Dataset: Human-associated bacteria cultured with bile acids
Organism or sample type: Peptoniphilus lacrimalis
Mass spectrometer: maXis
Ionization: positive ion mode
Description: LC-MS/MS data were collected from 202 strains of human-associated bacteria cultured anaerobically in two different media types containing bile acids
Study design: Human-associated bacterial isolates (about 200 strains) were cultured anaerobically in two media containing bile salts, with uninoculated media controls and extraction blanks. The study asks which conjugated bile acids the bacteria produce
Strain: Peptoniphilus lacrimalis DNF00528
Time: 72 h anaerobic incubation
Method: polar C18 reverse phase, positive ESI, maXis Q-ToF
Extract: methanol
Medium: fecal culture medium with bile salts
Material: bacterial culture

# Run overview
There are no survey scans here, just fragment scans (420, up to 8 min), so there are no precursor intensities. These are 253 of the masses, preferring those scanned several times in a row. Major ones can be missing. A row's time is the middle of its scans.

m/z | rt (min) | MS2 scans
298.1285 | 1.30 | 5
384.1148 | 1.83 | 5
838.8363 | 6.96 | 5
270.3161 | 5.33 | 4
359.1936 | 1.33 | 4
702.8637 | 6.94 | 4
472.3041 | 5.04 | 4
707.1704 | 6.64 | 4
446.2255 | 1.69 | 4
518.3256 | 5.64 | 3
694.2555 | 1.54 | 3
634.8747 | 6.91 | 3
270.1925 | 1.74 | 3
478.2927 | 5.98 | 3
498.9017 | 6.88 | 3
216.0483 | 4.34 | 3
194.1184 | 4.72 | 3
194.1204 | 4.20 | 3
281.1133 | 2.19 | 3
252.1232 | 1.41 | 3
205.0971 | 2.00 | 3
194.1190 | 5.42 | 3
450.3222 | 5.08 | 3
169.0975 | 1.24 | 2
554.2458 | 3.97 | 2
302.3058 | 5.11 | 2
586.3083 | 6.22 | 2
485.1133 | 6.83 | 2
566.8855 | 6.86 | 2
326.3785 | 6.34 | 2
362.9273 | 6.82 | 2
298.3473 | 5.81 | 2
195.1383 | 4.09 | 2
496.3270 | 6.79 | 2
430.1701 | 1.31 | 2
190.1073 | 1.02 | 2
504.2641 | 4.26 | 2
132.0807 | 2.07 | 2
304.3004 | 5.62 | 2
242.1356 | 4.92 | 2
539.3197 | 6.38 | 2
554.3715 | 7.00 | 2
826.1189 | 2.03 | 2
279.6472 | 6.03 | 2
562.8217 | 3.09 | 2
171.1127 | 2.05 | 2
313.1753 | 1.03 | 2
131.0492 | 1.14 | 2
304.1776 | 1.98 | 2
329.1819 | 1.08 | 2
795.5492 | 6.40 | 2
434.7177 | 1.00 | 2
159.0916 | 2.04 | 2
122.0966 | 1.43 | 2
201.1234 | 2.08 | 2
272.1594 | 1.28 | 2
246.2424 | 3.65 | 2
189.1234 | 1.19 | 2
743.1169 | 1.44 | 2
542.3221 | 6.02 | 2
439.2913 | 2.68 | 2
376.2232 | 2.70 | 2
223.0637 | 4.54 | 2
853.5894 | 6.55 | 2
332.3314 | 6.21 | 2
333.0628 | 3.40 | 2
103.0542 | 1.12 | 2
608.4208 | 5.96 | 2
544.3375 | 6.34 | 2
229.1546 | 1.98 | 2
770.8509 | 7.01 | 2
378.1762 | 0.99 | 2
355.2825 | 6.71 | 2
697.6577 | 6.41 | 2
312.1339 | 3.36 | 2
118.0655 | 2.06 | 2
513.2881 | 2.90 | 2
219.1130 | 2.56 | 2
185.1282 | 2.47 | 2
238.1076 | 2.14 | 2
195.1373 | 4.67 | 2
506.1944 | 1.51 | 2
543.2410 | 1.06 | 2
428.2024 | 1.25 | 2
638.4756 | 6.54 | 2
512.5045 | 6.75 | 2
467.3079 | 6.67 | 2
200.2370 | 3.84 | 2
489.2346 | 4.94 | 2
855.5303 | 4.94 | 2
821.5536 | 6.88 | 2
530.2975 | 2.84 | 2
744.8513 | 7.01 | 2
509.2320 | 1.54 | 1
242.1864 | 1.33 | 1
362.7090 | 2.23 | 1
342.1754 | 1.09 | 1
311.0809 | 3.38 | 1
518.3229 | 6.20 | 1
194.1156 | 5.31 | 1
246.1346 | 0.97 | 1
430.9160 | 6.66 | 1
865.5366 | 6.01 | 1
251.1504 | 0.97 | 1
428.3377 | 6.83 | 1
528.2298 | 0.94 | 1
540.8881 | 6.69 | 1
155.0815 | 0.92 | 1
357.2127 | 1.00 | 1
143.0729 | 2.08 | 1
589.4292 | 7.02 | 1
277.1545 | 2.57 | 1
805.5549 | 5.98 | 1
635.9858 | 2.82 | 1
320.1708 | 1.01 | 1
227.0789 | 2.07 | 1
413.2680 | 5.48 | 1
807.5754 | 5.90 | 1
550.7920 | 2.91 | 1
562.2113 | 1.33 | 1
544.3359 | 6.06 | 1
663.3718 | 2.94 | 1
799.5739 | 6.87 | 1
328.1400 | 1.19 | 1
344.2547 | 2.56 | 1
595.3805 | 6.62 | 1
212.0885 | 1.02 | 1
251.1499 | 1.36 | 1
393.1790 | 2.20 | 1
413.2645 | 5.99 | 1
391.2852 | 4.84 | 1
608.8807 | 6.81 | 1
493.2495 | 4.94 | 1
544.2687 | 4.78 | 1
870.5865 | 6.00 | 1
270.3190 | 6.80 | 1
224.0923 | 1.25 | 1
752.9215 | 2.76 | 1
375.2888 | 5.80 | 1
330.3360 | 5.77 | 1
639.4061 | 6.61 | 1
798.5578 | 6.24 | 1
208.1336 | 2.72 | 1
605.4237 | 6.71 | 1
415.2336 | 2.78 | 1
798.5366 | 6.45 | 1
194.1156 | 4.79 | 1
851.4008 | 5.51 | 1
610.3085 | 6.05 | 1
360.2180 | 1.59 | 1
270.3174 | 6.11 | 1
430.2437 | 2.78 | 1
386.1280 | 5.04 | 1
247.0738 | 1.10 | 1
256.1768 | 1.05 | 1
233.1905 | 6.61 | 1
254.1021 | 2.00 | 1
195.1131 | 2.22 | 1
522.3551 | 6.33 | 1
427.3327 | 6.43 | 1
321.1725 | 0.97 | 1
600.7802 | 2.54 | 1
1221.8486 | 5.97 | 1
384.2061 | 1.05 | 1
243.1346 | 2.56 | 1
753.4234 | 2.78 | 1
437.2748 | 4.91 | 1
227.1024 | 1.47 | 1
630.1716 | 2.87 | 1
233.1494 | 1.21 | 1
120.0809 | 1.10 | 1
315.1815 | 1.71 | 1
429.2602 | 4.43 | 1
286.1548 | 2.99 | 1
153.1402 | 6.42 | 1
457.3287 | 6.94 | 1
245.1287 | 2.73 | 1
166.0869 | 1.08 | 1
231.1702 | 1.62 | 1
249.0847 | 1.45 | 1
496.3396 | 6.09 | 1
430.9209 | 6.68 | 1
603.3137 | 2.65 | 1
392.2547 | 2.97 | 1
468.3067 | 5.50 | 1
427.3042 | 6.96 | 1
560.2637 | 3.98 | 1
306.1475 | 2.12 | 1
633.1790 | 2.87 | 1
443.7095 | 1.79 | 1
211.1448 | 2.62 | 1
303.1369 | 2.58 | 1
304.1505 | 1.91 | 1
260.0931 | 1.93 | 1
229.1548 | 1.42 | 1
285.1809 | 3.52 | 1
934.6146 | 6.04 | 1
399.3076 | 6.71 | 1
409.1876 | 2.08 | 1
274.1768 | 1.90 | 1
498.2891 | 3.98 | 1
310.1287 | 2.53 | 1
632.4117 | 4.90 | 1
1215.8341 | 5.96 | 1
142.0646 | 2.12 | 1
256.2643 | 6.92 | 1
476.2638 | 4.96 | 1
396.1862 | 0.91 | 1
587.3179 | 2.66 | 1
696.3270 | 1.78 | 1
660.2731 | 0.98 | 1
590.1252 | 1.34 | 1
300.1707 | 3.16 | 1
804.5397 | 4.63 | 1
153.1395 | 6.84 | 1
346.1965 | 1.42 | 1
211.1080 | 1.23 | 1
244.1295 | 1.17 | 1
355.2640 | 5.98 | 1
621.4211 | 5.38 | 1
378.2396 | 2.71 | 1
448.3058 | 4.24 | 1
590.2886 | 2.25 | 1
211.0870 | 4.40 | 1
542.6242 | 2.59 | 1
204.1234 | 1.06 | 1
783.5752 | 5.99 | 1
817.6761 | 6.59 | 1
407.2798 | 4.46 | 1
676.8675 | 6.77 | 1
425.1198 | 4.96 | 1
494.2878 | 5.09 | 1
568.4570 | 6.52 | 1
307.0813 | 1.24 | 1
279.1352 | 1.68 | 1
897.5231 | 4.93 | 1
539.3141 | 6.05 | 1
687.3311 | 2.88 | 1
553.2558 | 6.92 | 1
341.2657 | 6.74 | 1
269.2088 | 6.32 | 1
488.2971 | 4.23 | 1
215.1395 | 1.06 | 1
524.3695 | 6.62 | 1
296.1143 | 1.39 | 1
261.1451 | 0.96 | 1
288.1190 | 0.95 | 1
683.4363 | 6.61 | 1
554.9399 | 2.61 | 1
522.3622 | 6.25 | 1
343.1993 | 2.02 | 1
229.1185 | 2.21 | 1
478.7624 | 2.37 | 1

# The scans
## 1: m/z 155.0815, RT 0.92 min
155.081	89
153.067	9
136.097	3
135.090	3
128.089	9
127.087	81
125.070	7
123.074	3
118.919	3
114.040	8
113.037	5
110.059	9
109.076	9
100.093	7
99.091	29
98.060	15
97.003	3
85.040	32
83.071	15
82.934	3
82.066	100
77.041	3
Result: Likely Cyclo-prolylglycine, O=C1NCC(=O)N2CCCC12 or a close isomer (C7H10N2O2, [M+H]+). Confidence 0.80. Likely class: Carboxylic acids and derivatives.
Assigned peaks: 82.066 C5H8N+ (C2H3NO2 lost); 85.040 C3H5N2O+ (C4H6O lost); 98.060 C5H8NO+ (C2H3NO lost); 99.091 C5H11N2+ (C2O2 lost); 109.076 C6H9N2+ (CH2O2 lost); 110.059 C6H8NO+ (CH3NO lost); 125.070 C6H9N2O+ (CH2O lost); 127.087 C6H11N2O+ (CO lost); 155.081 C7H11N2O2+ (precursor)

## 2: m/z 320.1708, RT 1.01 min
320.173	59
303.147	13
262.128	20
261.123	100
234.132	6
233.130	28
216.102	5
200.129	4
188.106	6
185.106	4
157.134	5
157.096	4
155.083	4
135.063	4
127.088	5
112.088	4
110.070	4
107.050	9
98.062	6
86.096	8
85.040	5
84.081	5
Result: [M+H]+ of C15H21N5O3; a weak lead is N=C(N)NCCCC1NC(=O)C(Cc2ccc(O)cc2)NC1=O or something close to it. Confidence 0.64.
Assigned peaks: 84.081 C5H10N+; 85.040 C3H5N2O+; 86.096 C5H12N+; 107.050 C7H7O+; 110.070 C5H8N3+; 157.134 C8H17N2O+; 185.106 C12H13N2+; 188.106 C12H14NO+; 216.102 C13H14NO2+; 233.130 C13H17N2O2+ (C2H5N3O lost); 261.123 C14H17N2O3+ (CH5N3 lost); 320.173 C15H22N5O3+ (precursor)

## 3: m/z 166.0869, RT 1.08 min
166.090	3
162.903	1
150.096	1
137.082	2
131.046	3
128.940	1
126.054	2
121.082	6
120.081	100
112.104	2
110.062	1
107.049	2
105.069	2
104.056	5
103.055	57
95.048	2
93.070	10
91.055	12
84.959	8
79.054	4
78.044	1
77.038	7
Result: Putatively Phenylalanine (C9H11NO2, [M+H]+): NC(Cc1ccccc1)C(=O)O Regioisomers cannot be ruled out by MS2.
Assigned peaks: 79.054 C6H7+ (*c1ccccc1); 91.055 C7H7+ benzyl/tropylium; 93.070 C7H9+ (*Cc1ccccc1); 95.048 C6H7O+ (C3H5NO lost); 103.055 C8H7+ (CH5NO2 lost); 107.049 C7H7O+ (C2H5NO lost); 120.081 C8H10N+ phenylalanine immonium

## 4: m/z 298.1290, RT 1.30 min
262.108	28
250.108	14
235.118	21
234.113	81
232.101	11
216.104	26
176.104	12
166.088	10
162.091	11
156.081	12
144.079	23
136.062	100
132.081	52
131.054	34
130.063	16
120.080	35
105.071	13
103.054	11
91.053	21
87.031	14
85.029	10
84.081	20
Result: C14H20NO6+; most likely C14H19NO6 as [M+H]+. No structure assigned. Confidence 0.91.
Assigned peaks: 84.081 C5H10N+; 85.029 C4H5O2+; 91.053 C7H7+; 103.054 C8H7+; 120.080 C8H10N+; 132.081 C9H10N+; 156.081 C11H10N+; 162.091 C10H12NO+; 234.113 C13H16NO3+ (CH2O2 + H2O lost); 250.108 C13H16NO4+ (CH4O2 lost); 262.108 C14H16NO4+ (2 H2O lost)
Chance of each structure for C14H19NO6 [M+H]+: O=C(O)C(Cc1ccccc1)NCC(=O)C(O)C(O)CO 0.22; O=C(O)C(Cc1ccccc1)NCC1(O)OCC(O)C1O 0.10; O=CC(NC(Cc1ccccc1)C(=O)O)C(O)C(O)CO (in silico) 0.03; something else 0.65

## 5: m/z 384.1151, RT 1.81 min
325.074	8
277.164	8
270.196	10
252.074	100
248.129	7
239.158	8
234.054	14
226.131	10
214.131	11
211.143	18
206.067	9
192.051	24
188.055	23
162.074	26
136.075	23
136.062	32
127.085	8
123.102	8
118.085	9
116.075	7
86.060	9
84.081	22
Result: S-N6-succinyladenosine, O=C(O)CC(Nc1ncnc2c1ncn2C1OC(CO)C(O)C1O)C(=O)O; C14H17N5O8, [M+H]+. No standard was run. Confidence 0.94.
Assigned peaks: 84.081 C5H10N+; 86.060 C4H8NO+; 136.062 C5H6N5+ protonated adenine; 136.075 C8H10NO+; 188.055 C7H10NO5+
Chance of each structure for C14H17N5O8 [M+H]+: S-N6-succinyladenosine, O=C(O)CC(Nc1ncnc2c1ncn2C1OC(CO)C(O)C1O)C(=O)O 0.94; something else 0.06

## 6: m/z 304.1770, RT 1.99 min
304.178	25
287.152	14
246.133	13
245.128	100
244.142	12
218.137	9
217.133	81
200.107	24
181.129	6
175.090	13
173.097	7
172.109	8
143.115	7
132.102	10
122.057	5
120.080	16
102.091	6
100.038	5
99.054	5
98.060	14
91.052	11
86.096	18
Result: Likely N=C(N)NCCCC1NC(=O)C(Cc2ccccc2)NC1=O or a close isomer (C15H21N5O2, [M+H]+). Confidence 0.76. Likely class: Carboxylic acids and derivatives.
Assigned peaks: 86.096 C5H12N+; 98.060 C5H8NO+; 102.091 C5H12NO+; 120.080 C8H10N+; 132.102 C6H14NO2+; 173.097 C12H13O+; 200.107 C13H14NO+; 217.133 C13H17N2O+ (C2H5N3O lost); 245.128 C14H17N2O2+ (CH5N3 lost); 287.152 C15H19N4O2+ (NH3 lost); 304.178 C15H22N5O2+ (precursor)

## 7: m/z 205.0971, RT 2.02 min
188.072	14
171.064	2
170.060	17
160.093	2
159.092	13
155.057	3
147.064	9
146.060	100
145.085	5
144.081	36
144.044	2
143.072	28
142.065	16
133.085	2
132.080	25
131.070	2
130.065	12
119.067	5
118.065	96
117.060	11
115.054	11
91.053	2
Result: Putatively Tryptophan (C11H12N2O2, [M+H]+): NC(Cc1c[nH]c2ccccc12)C(=O)O.
Assigned peaks: 115.054 C9H7+ (C2H6N2O2 lost); 118.065 C8H8N+ (*c1c[nH]c2ccccc12); 130.065 C9H8N+ indolylmethyl (quinolinium); 132.080 C9H10N+ (*Cc1c[nH]c2ccccc12); 142.065 C10H8N+ (CH5NO2 lost); 143.072 C10H9N+•; 144.081 C10H10N+ (CH3NO2 lost); 146.060 C9H8NO+ (C2H5NO lost); 159.092 C10H11N2+ tryptophan immonium; 170.060 C11H8NO+ (H2O + NH3 lost)

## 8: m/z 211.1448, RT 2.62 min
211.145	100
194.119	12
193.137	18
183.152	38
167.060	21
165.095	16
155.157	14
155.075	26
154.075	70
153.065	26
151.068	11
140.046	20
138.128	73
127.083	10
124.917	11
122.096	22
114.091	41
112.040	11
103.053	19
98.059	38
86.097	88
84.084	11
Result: [M+H]+ of C11H18N2O2; a weak lead is Cyclo(proline-leucine), CC(C)CC1NC(=O)C2CCCN2C1=O or something close to it.

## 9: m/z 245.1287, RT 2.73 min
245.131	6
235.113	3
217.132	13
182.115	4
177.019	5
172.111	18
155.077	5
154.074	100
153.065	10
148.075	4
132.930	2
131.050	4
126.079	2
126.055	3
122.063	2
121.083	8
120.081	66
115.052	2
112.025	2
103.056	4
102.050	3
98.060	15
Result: Likely cyclo(L-Phe-D-Pro), O=C1NC(Cc2ccccc2)C(=O)N2CCCC12 or a close isomer (C14H16N2O2, [M+H]+). Confidence 0.81.
Assigned peaks: 98.060 C5H8NO+; 120.081 C8H10N+; 148.075 C9H10NO+ (C5H7NO lost); 153.065 C7H9N2O2+ (C7H8 lost); 154.074 C7H10N2O2+•; 217.132 C13H17N2O+ (CO lost); 245.131 C14H17N2O2+ (precursor)

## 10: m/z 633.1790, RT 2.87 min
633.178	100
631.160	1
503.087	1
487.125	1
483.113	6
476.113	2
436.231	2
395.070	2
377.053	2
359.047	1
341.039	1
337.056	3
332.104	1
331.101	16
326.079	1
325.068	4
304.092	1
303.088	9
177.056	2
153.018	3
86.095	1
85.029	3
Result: Likely Hesperidin, COc1ccc(C2CC(=O)c3c(O)cc(OC4OC(COC5OC(C)C(O)C(O)C5O)C(O)C(O)C4O)cc3O2)cc1O or a close isomer (C28H34O15, [M+Na]+). Confidence 0.89. Likely class: Flavonoids.
Assigned peaks: 85.029 C4H5O2+; 153.018 C7H5O4+; 177.056 C10H9O3+; 303.088 C16H15O6+; 325.068 C16H14NaO6+; 337.056 C15H13O9+; 359.047 C10H15O14+; 487.125 C24H23O11+; 633.178 C28H34NaO15+ (precursor)
Chance of each structure for C28H34O15 [M+Na]+: Hesperidin, COc1ccc(C2CC(=O)c3c(O)cc(OC4OC(COC5OC(C)C(O)C(O)C5O)C(O)C(O)C4O)cc3O2)cc1O 0.30; Neohesperidin, COc1ccc(C2CC(=O)c3c(O)cc(OC4OC(CO)C(O)C(O)C4OC4OC(C)C(O)C(O)C4O)cc3O2)cc1O 0.10; COc1cc(C2CC(=O)c3c(O)cc(OC4OC(CO)C(O)C(O)C4OC4OC(C)C(O)C(O)C4O)cc3O2)ccc1O 0.04; something else 0.56

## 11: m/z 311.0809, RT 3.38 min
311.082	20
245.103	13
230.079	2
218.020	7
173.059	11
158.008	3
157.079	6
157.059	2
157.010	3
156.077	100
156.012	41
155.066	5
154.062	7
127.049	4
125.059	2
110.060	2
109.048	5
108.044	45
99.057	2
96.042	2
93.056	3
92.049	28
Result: Sulfadimethoxine, C12H14N4O4S, [M+H]+, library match (level 2). SMILES COc1cc(NS(=O)(=O)c2ccc(N)cc2)nc(OC)n1 Could also be Sulfadoxine (COc1ncnc(NS(=O)(=O)c2ccc(N)cc2)c1OC). Compound class: Benzenoids / Benzene and substituted derivatives.
Assigned peaks: 92.049 C6H6N+; 108.044 C6H6NO+; 110.060 C6H8NO+; 127.049 C5H7N2O2+; 156.012 C6H6NO2S+; 156.077 C6H10N3O2+; 245.103 C12H13N4O2+ (H2O2S lost); 311.082 C12H15N4O4S+ (precursor)

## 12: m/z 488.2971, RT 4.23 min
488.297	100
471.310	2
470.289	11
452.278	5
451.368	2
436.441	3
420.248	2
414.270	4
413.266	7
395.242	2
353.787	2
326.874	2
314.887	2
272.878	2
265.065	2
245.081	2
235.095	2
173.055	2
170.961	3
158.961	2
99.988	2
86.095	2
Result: [M+Na]+ of C26H43NO6; a weak lead is glycocholic acid, CC(CCC(=O)NCC(=O)O)C1CCC2C3C(O)CC4CC(O)CCC4(C)C3CC(O)C12C or something close to it.

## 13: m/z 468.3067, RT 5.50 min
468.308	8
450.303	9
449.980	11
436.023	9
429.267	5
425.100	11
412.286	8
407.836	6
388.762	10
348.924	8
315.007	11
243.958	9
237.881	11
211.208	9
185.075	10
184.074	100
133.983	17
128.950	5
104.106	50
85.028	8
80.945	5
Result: Fragments are those of a lysophosphatidylcholine. Mass fits LPC 14:0, C22H46NO7P, as [M+H]+. The spectrum gives chain length, not branching or attachment site.
Assigned peaks: 85.028 C4H5O2+; 104.106 C5H14NO+; 184.074 C5H15NO4P+; 468.308 C22H47NO7P+ (precursor)

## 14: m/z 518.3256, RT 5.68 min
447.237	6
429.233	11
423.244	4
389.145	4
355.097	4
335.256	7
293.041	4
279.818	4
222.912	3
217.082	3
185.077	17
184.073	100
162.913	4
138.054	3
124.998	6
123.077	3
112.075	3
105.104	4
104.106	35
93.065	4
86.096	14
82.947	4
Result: [M+H]+ of LPC 18:3, C26H48NO7P (rule-based lipid annotation).
Assigned peaks: 86.096 C5H12N+; 104.106 C5H14NO+; 184.073 C5H15NO4P+

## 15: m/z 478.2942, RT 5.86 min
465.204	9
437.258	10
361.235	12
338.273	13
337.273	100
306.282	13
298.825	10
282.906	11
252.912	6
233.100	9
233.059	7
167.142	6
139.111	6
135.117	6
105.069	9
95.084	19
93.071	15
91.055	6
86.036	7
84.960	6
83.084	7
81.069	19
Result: lysophosphatidylethanolamine; LPE 18:2; C23H44NO7P; [M+H]+. Double-bond position and branching are not determined.
Assigned peaks: 91.055 C7H7+; 105.069 C8H9+; 135.117 C10H15+; 139.111 C9H15O+; 337.273 C21H37O3+

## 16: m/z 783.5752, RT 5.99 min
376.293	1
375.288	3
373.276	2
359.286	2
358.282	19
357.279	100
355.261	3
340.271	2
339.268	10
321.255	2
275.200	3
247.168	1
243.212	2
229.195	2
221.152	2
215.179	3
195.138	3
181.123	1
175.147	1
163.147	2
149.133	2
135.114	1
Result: [M+H]+ of C48H78O8; a weak lead is CC(CCC(=O)O)C1CCC2C3C(O)CC4CC(OC(=O)CCC(C)C5CCC6C7C(O)CC8CC(O)CCC8(C)C7CC(O)C56C)CCC4(C)C3CCC12C or something close to it. Confidence 0.51.
Assigned peaks: 339.268 C24H35O+; 357.279 C24H37O2+
Chance of each structure for C48H78O8 [M+H]+: CC(CCC(=O)O)C1CCC2C3C(O)CC4CC(OC(=O)CCC(C)C5CCC6C7C(O)CC8CC(O)CCC8(C)C7CC(O)C56C)CCC4(C)C3CCC12C 0.38; CC(CCC(=O)OC1CCC2(C)C(C1)CC(O)C1C2CC(O)C2(C)C(C(C)CCC(=O)O)CCC12)C1CCC2C3CCC4CC(O)CCC4(C)C3CC(O)C12C 0.10; CC(CCC(=O)OC1CCC2(C)C(C1)CC(O)C1C2CC(O)C2(C)C(C(C)CCC(=O)O)CCC12)C1CCC2C3C(O)CC4CC(O)CCC4(C)C3CCC12C 0.07; something else 0.45

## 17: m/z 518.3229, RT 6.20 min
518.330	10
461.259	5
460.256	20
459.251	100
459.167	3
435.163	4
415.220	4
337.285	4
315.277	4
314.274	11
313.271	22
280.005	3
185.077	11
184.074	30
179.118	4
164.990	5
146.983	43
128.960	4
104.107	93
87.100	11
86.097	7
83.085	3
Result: Lipid LPC 16:0 (C24H50NO7P, [M+Na]+); chains and positions are not fixed. Confidence 0.93.
Assigned peaks: 86.097 C5H12N+; 104.107 C5H14NO+; 415.220 C19H37NaO6P+; 459.251 C21H41NaO7P+ (C3H9N lost)

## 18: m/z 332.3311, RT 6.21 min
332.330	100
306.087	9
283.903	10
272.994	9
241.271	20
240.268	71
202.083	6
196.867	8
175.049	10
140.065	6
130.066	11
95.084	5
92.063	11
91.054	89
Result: [M]+ of C23H42N; a weak lead is Benzyl-dimethyl-tetradecylammonium, CCCCCCCCCCCCCC[N+](C)(C)Cc1ccccc1 or something close to it. Confidence 0.52. Likely class: Benzene and substituted derivatives. A better scan would help confirm this.
Assigned peaks: 91.054 C7H7+; 92.063 C7H8+•; 240.268 C16H34N+ (C7H8 lost); 332.330 C23H42N+ (precursor)

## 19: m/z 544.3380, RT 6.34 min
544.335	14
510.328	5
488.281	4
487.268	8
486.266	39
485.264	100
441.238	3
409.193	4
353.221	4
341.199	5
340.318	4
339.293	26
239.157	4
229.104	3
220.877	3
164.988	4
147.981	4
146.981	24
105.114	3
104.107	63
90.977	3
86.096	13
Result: Lipid LPC 18:1 (C26H52NO7P, [M+Na]+); chains and positions are not fixed. This ion alone may not settle the call. Confidence 0.93.
Assigned peaks: 86.096 C5H12N+; 104.107 C5H14NO+; 146.981 C2H5NaO4P+; 339.293 C24H37N+•; 485.264 C23H43NaO7P+ (C3H9N lost); 544.335 C26H52NNaO7P+ (precursor)

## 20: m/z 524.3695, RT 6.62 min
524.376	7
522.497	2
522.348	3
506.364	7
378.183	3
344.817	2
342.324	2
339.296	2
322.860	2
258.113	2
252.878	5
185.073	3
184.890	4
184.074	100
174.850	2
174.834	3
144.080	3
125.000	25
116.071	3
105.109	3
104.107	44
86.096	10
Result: [M+H]+ of LPC 18:0, C26H54NO7P (rule-based lipid annotation). The spectrum gives chain length, not branching or attachment site.
Assigned peaks: 86.096 C5H12N+; 104.107 C5H14NO+; 125.000 C2H6O4P+; 184.074 C5H15NO4P+; 524.376 C26H55NO7P+ (precursor)

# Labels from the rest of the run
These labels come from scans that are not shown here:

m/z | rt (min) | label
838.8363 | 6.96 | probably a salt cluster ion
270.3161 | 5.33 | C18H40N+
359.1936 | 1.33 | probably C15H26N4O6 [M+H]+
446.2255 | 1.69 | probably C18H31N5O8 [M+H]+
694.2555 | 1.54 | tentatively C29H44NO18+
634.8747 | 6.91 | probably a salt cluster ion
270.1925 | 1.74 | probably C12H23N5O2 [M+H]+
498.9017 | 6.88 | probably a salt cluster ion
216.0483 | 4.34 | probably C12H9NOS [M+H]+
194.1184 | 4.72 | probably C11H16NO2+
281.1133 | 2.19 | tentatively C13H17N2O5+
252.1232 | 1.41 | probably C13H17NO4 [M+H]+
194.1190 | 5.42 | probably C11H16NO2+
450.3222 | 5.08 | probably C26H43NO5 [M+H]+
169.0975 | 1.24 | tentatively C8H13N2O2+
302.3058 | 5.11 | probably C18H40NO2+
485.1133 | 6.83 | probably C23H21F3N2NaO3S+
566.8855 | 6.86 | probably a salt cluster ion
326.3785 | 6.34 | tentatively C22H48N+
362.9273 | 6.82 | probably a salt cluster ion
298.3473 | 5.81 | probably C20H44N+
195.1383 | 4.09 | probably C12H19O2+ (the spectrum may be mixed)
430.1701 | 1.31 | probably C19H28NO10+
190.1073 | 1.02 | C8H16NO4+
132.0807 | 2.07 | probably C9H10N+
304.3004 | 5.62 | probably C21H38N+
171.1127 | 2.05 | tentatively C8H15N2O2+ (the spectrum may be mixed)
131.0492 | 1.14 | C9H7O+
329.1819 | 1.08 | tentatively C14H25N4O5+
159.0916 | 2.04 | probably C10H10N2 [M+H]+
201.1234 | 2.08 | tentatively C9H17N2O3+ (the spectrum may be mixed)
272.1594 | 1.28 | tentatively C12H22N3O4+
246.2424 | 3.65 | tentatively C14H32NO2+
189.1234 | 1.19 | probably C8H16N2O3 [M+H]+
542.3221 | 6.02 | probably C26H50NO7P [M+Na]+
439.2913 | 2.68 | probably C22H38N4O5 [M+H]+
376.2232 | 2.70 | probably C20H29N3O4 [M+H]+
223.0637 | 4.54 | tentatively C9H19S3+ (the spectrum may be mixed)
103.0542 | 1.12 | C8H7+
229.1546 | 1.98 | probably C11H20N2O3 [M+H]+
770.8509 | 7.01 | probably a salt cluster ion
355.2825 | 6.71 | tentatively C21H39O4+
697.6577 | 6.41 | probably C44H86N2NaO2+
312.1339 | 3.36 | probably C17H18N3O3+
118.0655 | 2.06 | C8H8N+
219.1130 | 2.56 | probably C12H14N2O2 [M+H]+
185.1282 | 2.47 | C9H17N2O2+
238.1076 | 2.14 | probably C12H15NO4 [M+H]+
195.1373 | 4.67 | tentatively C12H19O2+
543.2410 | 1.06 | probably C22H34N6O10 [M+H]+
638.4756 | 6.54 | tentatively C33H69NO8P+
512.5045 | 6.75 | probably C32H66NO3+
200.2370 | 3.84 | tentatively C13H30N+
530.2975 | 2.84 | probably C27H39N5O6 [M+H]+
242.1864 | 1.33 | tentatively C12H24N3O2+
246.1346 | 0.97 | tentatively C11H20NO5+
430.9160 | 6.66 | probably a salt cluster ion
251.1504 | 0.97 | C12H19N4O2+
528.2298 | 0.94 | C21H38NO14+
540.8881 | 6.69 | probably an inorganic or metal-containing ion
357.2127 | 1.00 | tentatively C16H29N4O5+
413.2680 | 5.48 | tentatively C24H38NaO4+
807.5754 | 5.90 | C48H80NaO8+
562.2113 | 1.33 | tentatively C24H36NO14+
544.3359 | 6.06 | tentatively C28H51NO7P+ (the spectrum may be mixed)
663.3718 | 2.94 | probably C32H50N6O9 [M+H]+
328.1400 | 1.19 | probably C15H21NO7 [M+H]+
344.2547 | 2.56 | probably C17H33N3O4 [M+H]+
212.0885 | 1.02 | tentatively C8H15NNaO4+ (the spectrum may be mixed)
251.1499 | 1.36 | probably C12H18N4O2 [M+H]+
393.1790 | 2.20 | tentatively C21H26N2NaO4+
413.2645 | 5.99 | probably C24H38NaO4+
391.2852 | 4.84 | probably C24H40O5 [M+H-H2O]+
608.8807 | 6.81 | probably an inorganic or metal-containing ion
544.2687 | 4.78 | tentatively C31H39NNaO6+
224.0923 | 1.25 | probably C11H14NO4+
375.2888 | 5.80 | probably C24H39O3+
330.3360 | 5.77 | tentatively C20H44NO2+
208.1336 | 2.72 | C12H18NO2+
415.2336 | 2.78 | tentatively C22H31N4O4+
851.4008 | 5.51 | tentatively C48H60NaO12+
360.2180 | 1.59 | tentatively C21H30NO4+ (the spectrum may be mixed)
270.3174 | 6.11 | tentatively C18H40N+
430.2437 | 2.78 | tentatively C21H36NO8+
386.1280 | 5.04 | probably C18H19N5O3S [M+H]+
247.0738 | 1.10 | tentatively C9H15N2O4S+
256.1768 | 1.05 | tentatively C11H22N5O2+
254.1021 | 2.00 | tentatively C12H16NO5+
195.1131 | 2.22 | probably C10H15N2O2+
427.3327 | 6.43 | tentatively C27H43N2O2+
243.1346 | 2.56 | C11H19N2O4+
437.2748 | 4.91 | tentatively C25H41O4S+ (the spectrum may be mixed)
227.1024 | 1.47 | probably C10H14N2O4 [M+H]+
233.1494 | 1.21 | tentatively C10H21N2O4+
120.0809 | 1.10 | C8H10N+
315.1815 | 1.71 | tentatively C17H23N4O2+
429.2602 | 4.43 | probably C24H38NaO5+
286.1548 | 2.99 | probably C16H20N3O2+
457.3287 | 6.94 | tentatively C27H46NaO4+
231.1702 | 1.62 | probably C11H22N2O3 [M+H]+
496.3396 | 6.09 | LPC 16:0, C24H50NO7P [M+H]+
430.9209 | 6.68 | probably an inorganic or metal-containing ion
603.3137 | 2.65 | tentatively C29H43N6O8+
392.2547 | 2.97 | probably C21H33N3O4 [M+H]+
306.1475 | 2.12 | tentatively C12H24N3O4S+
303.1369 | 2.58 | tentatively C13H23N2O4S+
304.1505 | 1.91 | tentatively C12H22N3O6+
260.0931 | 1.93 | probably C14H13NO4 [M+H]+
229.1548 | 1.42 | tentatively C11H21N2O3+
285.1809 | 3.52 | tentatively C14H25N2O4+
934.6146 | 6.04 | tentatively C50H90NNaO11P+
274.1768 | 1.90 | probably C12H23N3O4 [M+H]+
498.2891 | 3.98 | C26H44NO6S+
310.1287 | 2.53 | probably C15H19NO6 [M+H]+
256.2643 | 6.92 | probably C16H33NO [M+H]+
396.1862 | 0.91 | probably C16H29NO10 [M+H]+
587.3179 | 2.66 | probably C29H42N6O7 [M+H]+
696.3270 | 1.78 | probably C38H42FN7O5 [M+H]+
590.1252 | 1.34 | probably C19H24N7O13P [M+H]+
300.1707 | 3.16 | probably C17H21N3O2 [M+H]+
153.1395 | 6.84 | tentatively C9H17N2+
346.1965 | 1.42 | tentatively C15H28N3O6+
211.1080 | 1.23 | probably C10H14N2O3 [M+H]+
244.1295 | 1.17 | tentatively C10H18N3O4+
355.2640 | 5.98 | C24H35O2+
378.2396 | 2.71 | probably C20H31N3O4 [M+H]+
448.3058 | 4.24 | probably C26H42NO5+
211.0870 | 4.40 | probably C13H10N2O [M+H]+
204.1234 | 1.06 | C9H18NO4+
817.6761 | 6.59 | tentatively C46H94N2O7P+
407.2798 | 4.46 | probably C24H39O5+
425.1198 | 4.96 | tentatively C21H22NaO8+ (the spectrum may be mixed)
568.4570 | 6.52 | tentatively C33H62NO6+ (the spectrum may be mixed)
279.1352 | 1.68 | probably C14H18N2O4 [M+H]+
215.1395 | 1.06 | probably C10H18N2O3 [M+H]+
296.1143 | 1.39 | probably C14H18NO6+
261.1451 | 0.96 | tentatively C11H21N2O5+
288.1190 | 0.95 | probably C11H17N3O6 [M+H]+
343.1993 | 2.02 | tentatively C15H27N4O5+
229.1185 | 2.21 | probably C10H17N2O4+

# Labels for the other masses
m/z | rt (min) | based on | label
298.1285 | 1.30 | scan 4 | probably C14H19NO6 [M+H]+
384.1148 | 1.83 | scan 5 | S-N6-succinyladenosine, C14H17N5O8 [M+H]+
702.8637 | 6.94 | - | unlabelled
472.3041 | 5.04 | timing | probably [M+Na]+ of the molecule that gives 450.3222 (C26H43NO5)
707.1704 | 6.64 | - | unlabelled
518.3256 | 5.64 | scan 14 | LPC 18:3, C26H48NO7P [M+H]+
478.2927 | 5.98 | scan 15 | LPE 18:2, C23H44NO7P [M+H]+
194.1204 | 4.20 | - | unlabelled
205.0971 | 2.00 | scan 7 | putatively Tryptophan, C11H12N2O2 [M+H]+
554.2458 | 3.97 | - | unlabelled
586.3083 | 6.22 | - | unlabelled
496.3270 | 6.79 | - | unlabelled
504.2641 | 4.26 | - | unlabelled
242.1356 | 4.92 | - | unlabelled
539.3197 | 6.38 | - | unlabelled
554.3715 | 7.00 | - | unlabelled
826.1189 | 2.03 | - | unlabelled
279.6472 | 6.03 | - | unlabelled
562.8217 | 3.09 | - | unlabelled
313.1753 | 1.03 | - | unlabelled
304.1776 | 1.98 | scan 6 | likely N=C(N)NCCCC1NC(=O)C(Cc2ccccc2)NC1=O or an isomer, C15H21N5O2 [M+H]+
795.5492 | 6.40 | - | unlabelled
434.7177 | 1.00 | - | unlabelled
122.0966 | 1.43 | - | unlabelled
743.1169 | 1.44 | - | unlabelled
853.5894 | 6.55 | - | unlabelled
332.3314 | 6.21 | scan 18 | tentatively Benzyl-dimethyl-tetradecylammonium or an isomer, C23H42N [M]+, usually a lab contaminant
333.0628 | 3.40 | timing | probably [M+Na]+ of the molecule that gives 311.0809 (putatively Sulfadimethoxine or an isomer), often an added standard
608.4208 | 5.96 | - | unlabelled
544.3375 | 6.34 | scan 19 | likely LPC 18:1, C26H52NO7P [M+Na]+
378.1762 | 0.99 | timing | probably [M+H-H2O]+ of the molecule that gives 396.1862 (C16H29NO10)
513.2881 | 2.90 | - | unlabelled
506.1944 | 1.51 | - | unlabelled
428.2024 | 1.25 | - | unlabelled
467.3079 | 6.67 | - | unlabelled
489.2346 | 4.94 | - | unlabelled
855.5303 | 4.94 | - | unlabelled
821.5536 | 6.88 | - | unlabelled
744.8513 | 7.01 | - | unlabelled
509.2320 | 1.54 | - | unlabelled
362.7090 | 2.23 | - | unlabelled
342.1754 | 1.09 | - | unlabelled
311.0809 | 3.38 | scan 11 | putatively Sulfadimethoxine or an isomer, C12H14N4O4S [M+H]+, often an added standard
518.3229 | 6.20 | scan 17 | LPC 16:0, C24H50NO7P [M+Na]+
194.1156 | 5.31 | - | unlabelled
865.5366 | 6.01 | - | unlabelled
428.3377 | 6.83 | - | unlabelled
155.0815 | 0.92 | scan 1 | likely Cyclo-prolylglycine or an isomer, C7H10N2O2 [M+H]+
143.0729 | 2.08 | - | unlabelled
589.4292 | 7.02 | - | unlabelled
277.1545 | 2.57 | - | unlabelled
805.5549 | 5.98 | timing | probably [M+Na]+ of the molecule that gives 783.5752 (C48H78O8)
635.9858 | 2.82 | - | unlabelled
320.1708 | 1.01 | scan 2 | tentatively N=C(N)NCCCC1NC(=O)C(Cc2ccc(O)cc2)NC1=O or an isomer, C15H21N5O3 [M+H]+
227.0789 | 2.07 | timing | probably [M+Na]+ of the molecule that gives 205.0971 (putatively Tryptophan)
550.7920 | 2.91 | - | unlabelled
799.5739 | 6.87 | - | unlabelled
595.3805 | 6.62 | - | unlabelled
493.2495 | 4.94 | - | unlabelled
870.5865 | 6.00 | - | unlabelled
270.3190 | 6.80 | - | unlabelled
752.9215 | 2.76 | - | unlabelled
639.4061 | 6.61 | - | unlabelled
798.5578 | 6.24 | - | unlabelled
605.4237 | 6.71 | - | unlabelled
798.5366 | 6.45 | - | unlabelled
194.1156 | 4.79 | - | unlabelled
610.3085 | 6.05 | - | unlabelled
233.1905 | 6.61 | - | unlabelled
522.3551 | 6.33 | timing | probably [M+H]+ of the molecule that gives 544.3375 (likely LPC 18:1)
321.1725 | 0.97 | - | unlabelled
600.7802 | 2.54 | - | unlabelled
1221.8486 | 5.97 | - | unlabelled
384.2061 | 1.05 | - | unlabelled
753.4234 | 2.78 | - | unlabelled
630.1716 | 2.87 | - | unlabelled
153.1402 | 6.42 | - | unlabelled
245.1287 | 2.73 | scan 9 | likely cyclo(L-Phe-D-Pro) or an isomer, C14H16N2O2 [M+H]+
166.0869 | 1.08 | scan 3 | putatively Phenylalanine, C9H11NO2 [M+H]+
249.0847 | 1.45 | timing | probably [M+Na]+ of the molecule that gives 227.1024 (C10H14N2O4)
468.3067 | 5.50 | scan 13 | LPC 14:0, C22H46NO7P [M+H]+
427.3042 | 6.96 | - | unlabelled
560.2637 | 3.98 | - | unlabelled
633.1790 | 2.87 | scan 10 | likely Hesperidin or an isomer, C28H34O15 [M+Na]+
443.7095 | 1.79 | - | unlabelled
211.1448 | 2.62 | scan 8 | tentatively Cyclo(proline-leucine) or an isomer, C11H18N2O2 [M+H]+
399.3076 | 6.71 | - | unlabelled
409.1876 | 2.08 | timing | probably [2M+H]+ of the molecule that gives 205.0971 (putatively Tryptophan)
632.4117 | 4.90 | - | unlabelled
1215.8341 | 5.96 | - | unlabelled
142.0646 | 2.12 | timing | probably [M+H-NH3]+ of the molecule that gives 159.0916 (C10H10N2)
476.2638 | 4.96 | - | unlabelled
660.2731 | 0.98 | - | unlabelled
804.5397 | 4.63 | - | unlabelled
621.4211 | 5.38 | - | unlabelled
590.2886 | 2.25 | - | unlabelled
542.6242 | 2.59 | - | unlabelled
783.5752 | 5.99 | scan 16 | tentatively CC(CCC(=O)O)C1CCC2C3C(O)CC4CC(OC(=O)CCC(C)C5CCC6C7C(O)CC8CC(O)CCC8(C)C7CC(O)C56C)CCC4(C)C3CCC12C or an isomer, C48H78O8 [M+H]+
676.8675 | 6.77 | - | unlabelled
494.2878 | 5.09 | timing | probably [M+2Na-H]+ of the molecule that gives 450.3222 (C26H43NO5)
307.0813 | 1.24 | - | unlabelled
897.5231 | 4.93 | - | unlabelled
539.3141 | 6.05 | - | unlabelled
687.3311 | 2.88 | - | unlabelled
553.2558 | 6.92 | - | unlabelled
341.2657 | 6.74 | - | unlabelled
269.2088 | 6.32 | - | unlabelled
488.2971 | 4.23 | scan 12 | tentatively glycocholic acid or an isomer, C26H43NO6 [M+Na]+
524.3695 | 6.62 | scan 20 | LPC 18:0, C26H54NO7P [M+H]+
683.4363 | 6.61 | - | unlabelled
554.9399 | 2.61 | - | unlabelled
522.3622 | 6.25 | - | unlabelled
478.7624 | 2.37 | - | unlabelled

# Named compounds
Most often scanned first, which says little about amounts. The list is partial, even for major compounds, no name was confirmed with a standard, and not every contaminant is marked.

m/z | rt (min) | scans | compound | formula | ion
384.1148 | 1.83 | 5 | S-N6-succinyladenosine | C14H17N5O8 | [M+H]+
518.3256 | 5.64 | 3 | LPC 18:3 | C26H48NO7P | [M+H]+
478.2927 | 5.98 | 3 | LPE 18:2 | C23H44NO7P | [M+H]+
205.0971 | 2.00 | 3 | putatively Tryptophan | C11H12N2O2 | [M+H]+
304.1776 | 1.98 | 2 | likely N=C(N)NCCCC1NC(=O)C(Cc2ccccc2)NC1=O or an isomer | C15H21N5O2 | [M+H]+
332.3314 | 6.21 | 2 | tentatively Benzyl-dimethyl-tetradecylammonium or an isomer, usually a lab contaminant | C23H42N | [M]+
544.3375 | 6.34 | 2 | likely LPC 18:1 | C26H52NO7P | [M+Na]+
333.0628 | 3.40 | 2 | putatively Sulfadimethoxine or an isomer, often an added standard | C12H14N4O4S | probably [M+Na]+
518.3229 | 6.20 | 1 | LPC 16:0 | C24H50NO7P | [M+Na]+
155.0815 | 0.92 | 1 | likely Cyclo-prolylglycine or an isomer | C7H10N2O2 | [M+H]+
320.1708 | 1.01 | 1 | tentatively N=C(N)NCCCC1NC(=O)C(Cc2ccc(O)cc2)NC1=O or an isomer | C15H21N5O3 | [M+H]+
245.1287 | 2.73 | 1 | likely cyclo(L-Phe-D-Pro) or an isomer | C14H16N2O2 | [M+H]+
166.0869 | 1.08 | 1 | putatively Phenylalanine | C9H11NO2 | [M+H]+
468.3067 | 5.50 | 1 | LPC 14:0 | C22H46NO7P | [M+H]+
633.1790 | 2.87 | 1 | likely Hesperidin or an isomer | C28H34O15 | [M+Na]+
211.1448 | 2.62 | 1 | tentatively Cyclo(proline-leucine) or an isomer | C11H18N2O2 | [M+H]+
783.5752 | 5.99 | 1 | tentatively CC(CCC(=O)O)C1CCC2C3C(O)CC4CC(OC(=O)CCC(C)C5CCC6C7C(O)CC8CC(O)CCC8(C)C7CC(O)C56C)CCC4(C)C3CCC12C or an isomer | C48H78O8 | [M+H]+
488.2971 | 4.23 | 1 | tentatively glycocholic acid or an isomer | C26H43NO6 | [M+Na]+
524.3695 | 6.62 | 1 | LPC 18:0 | C26H54NO7P | [M+H]+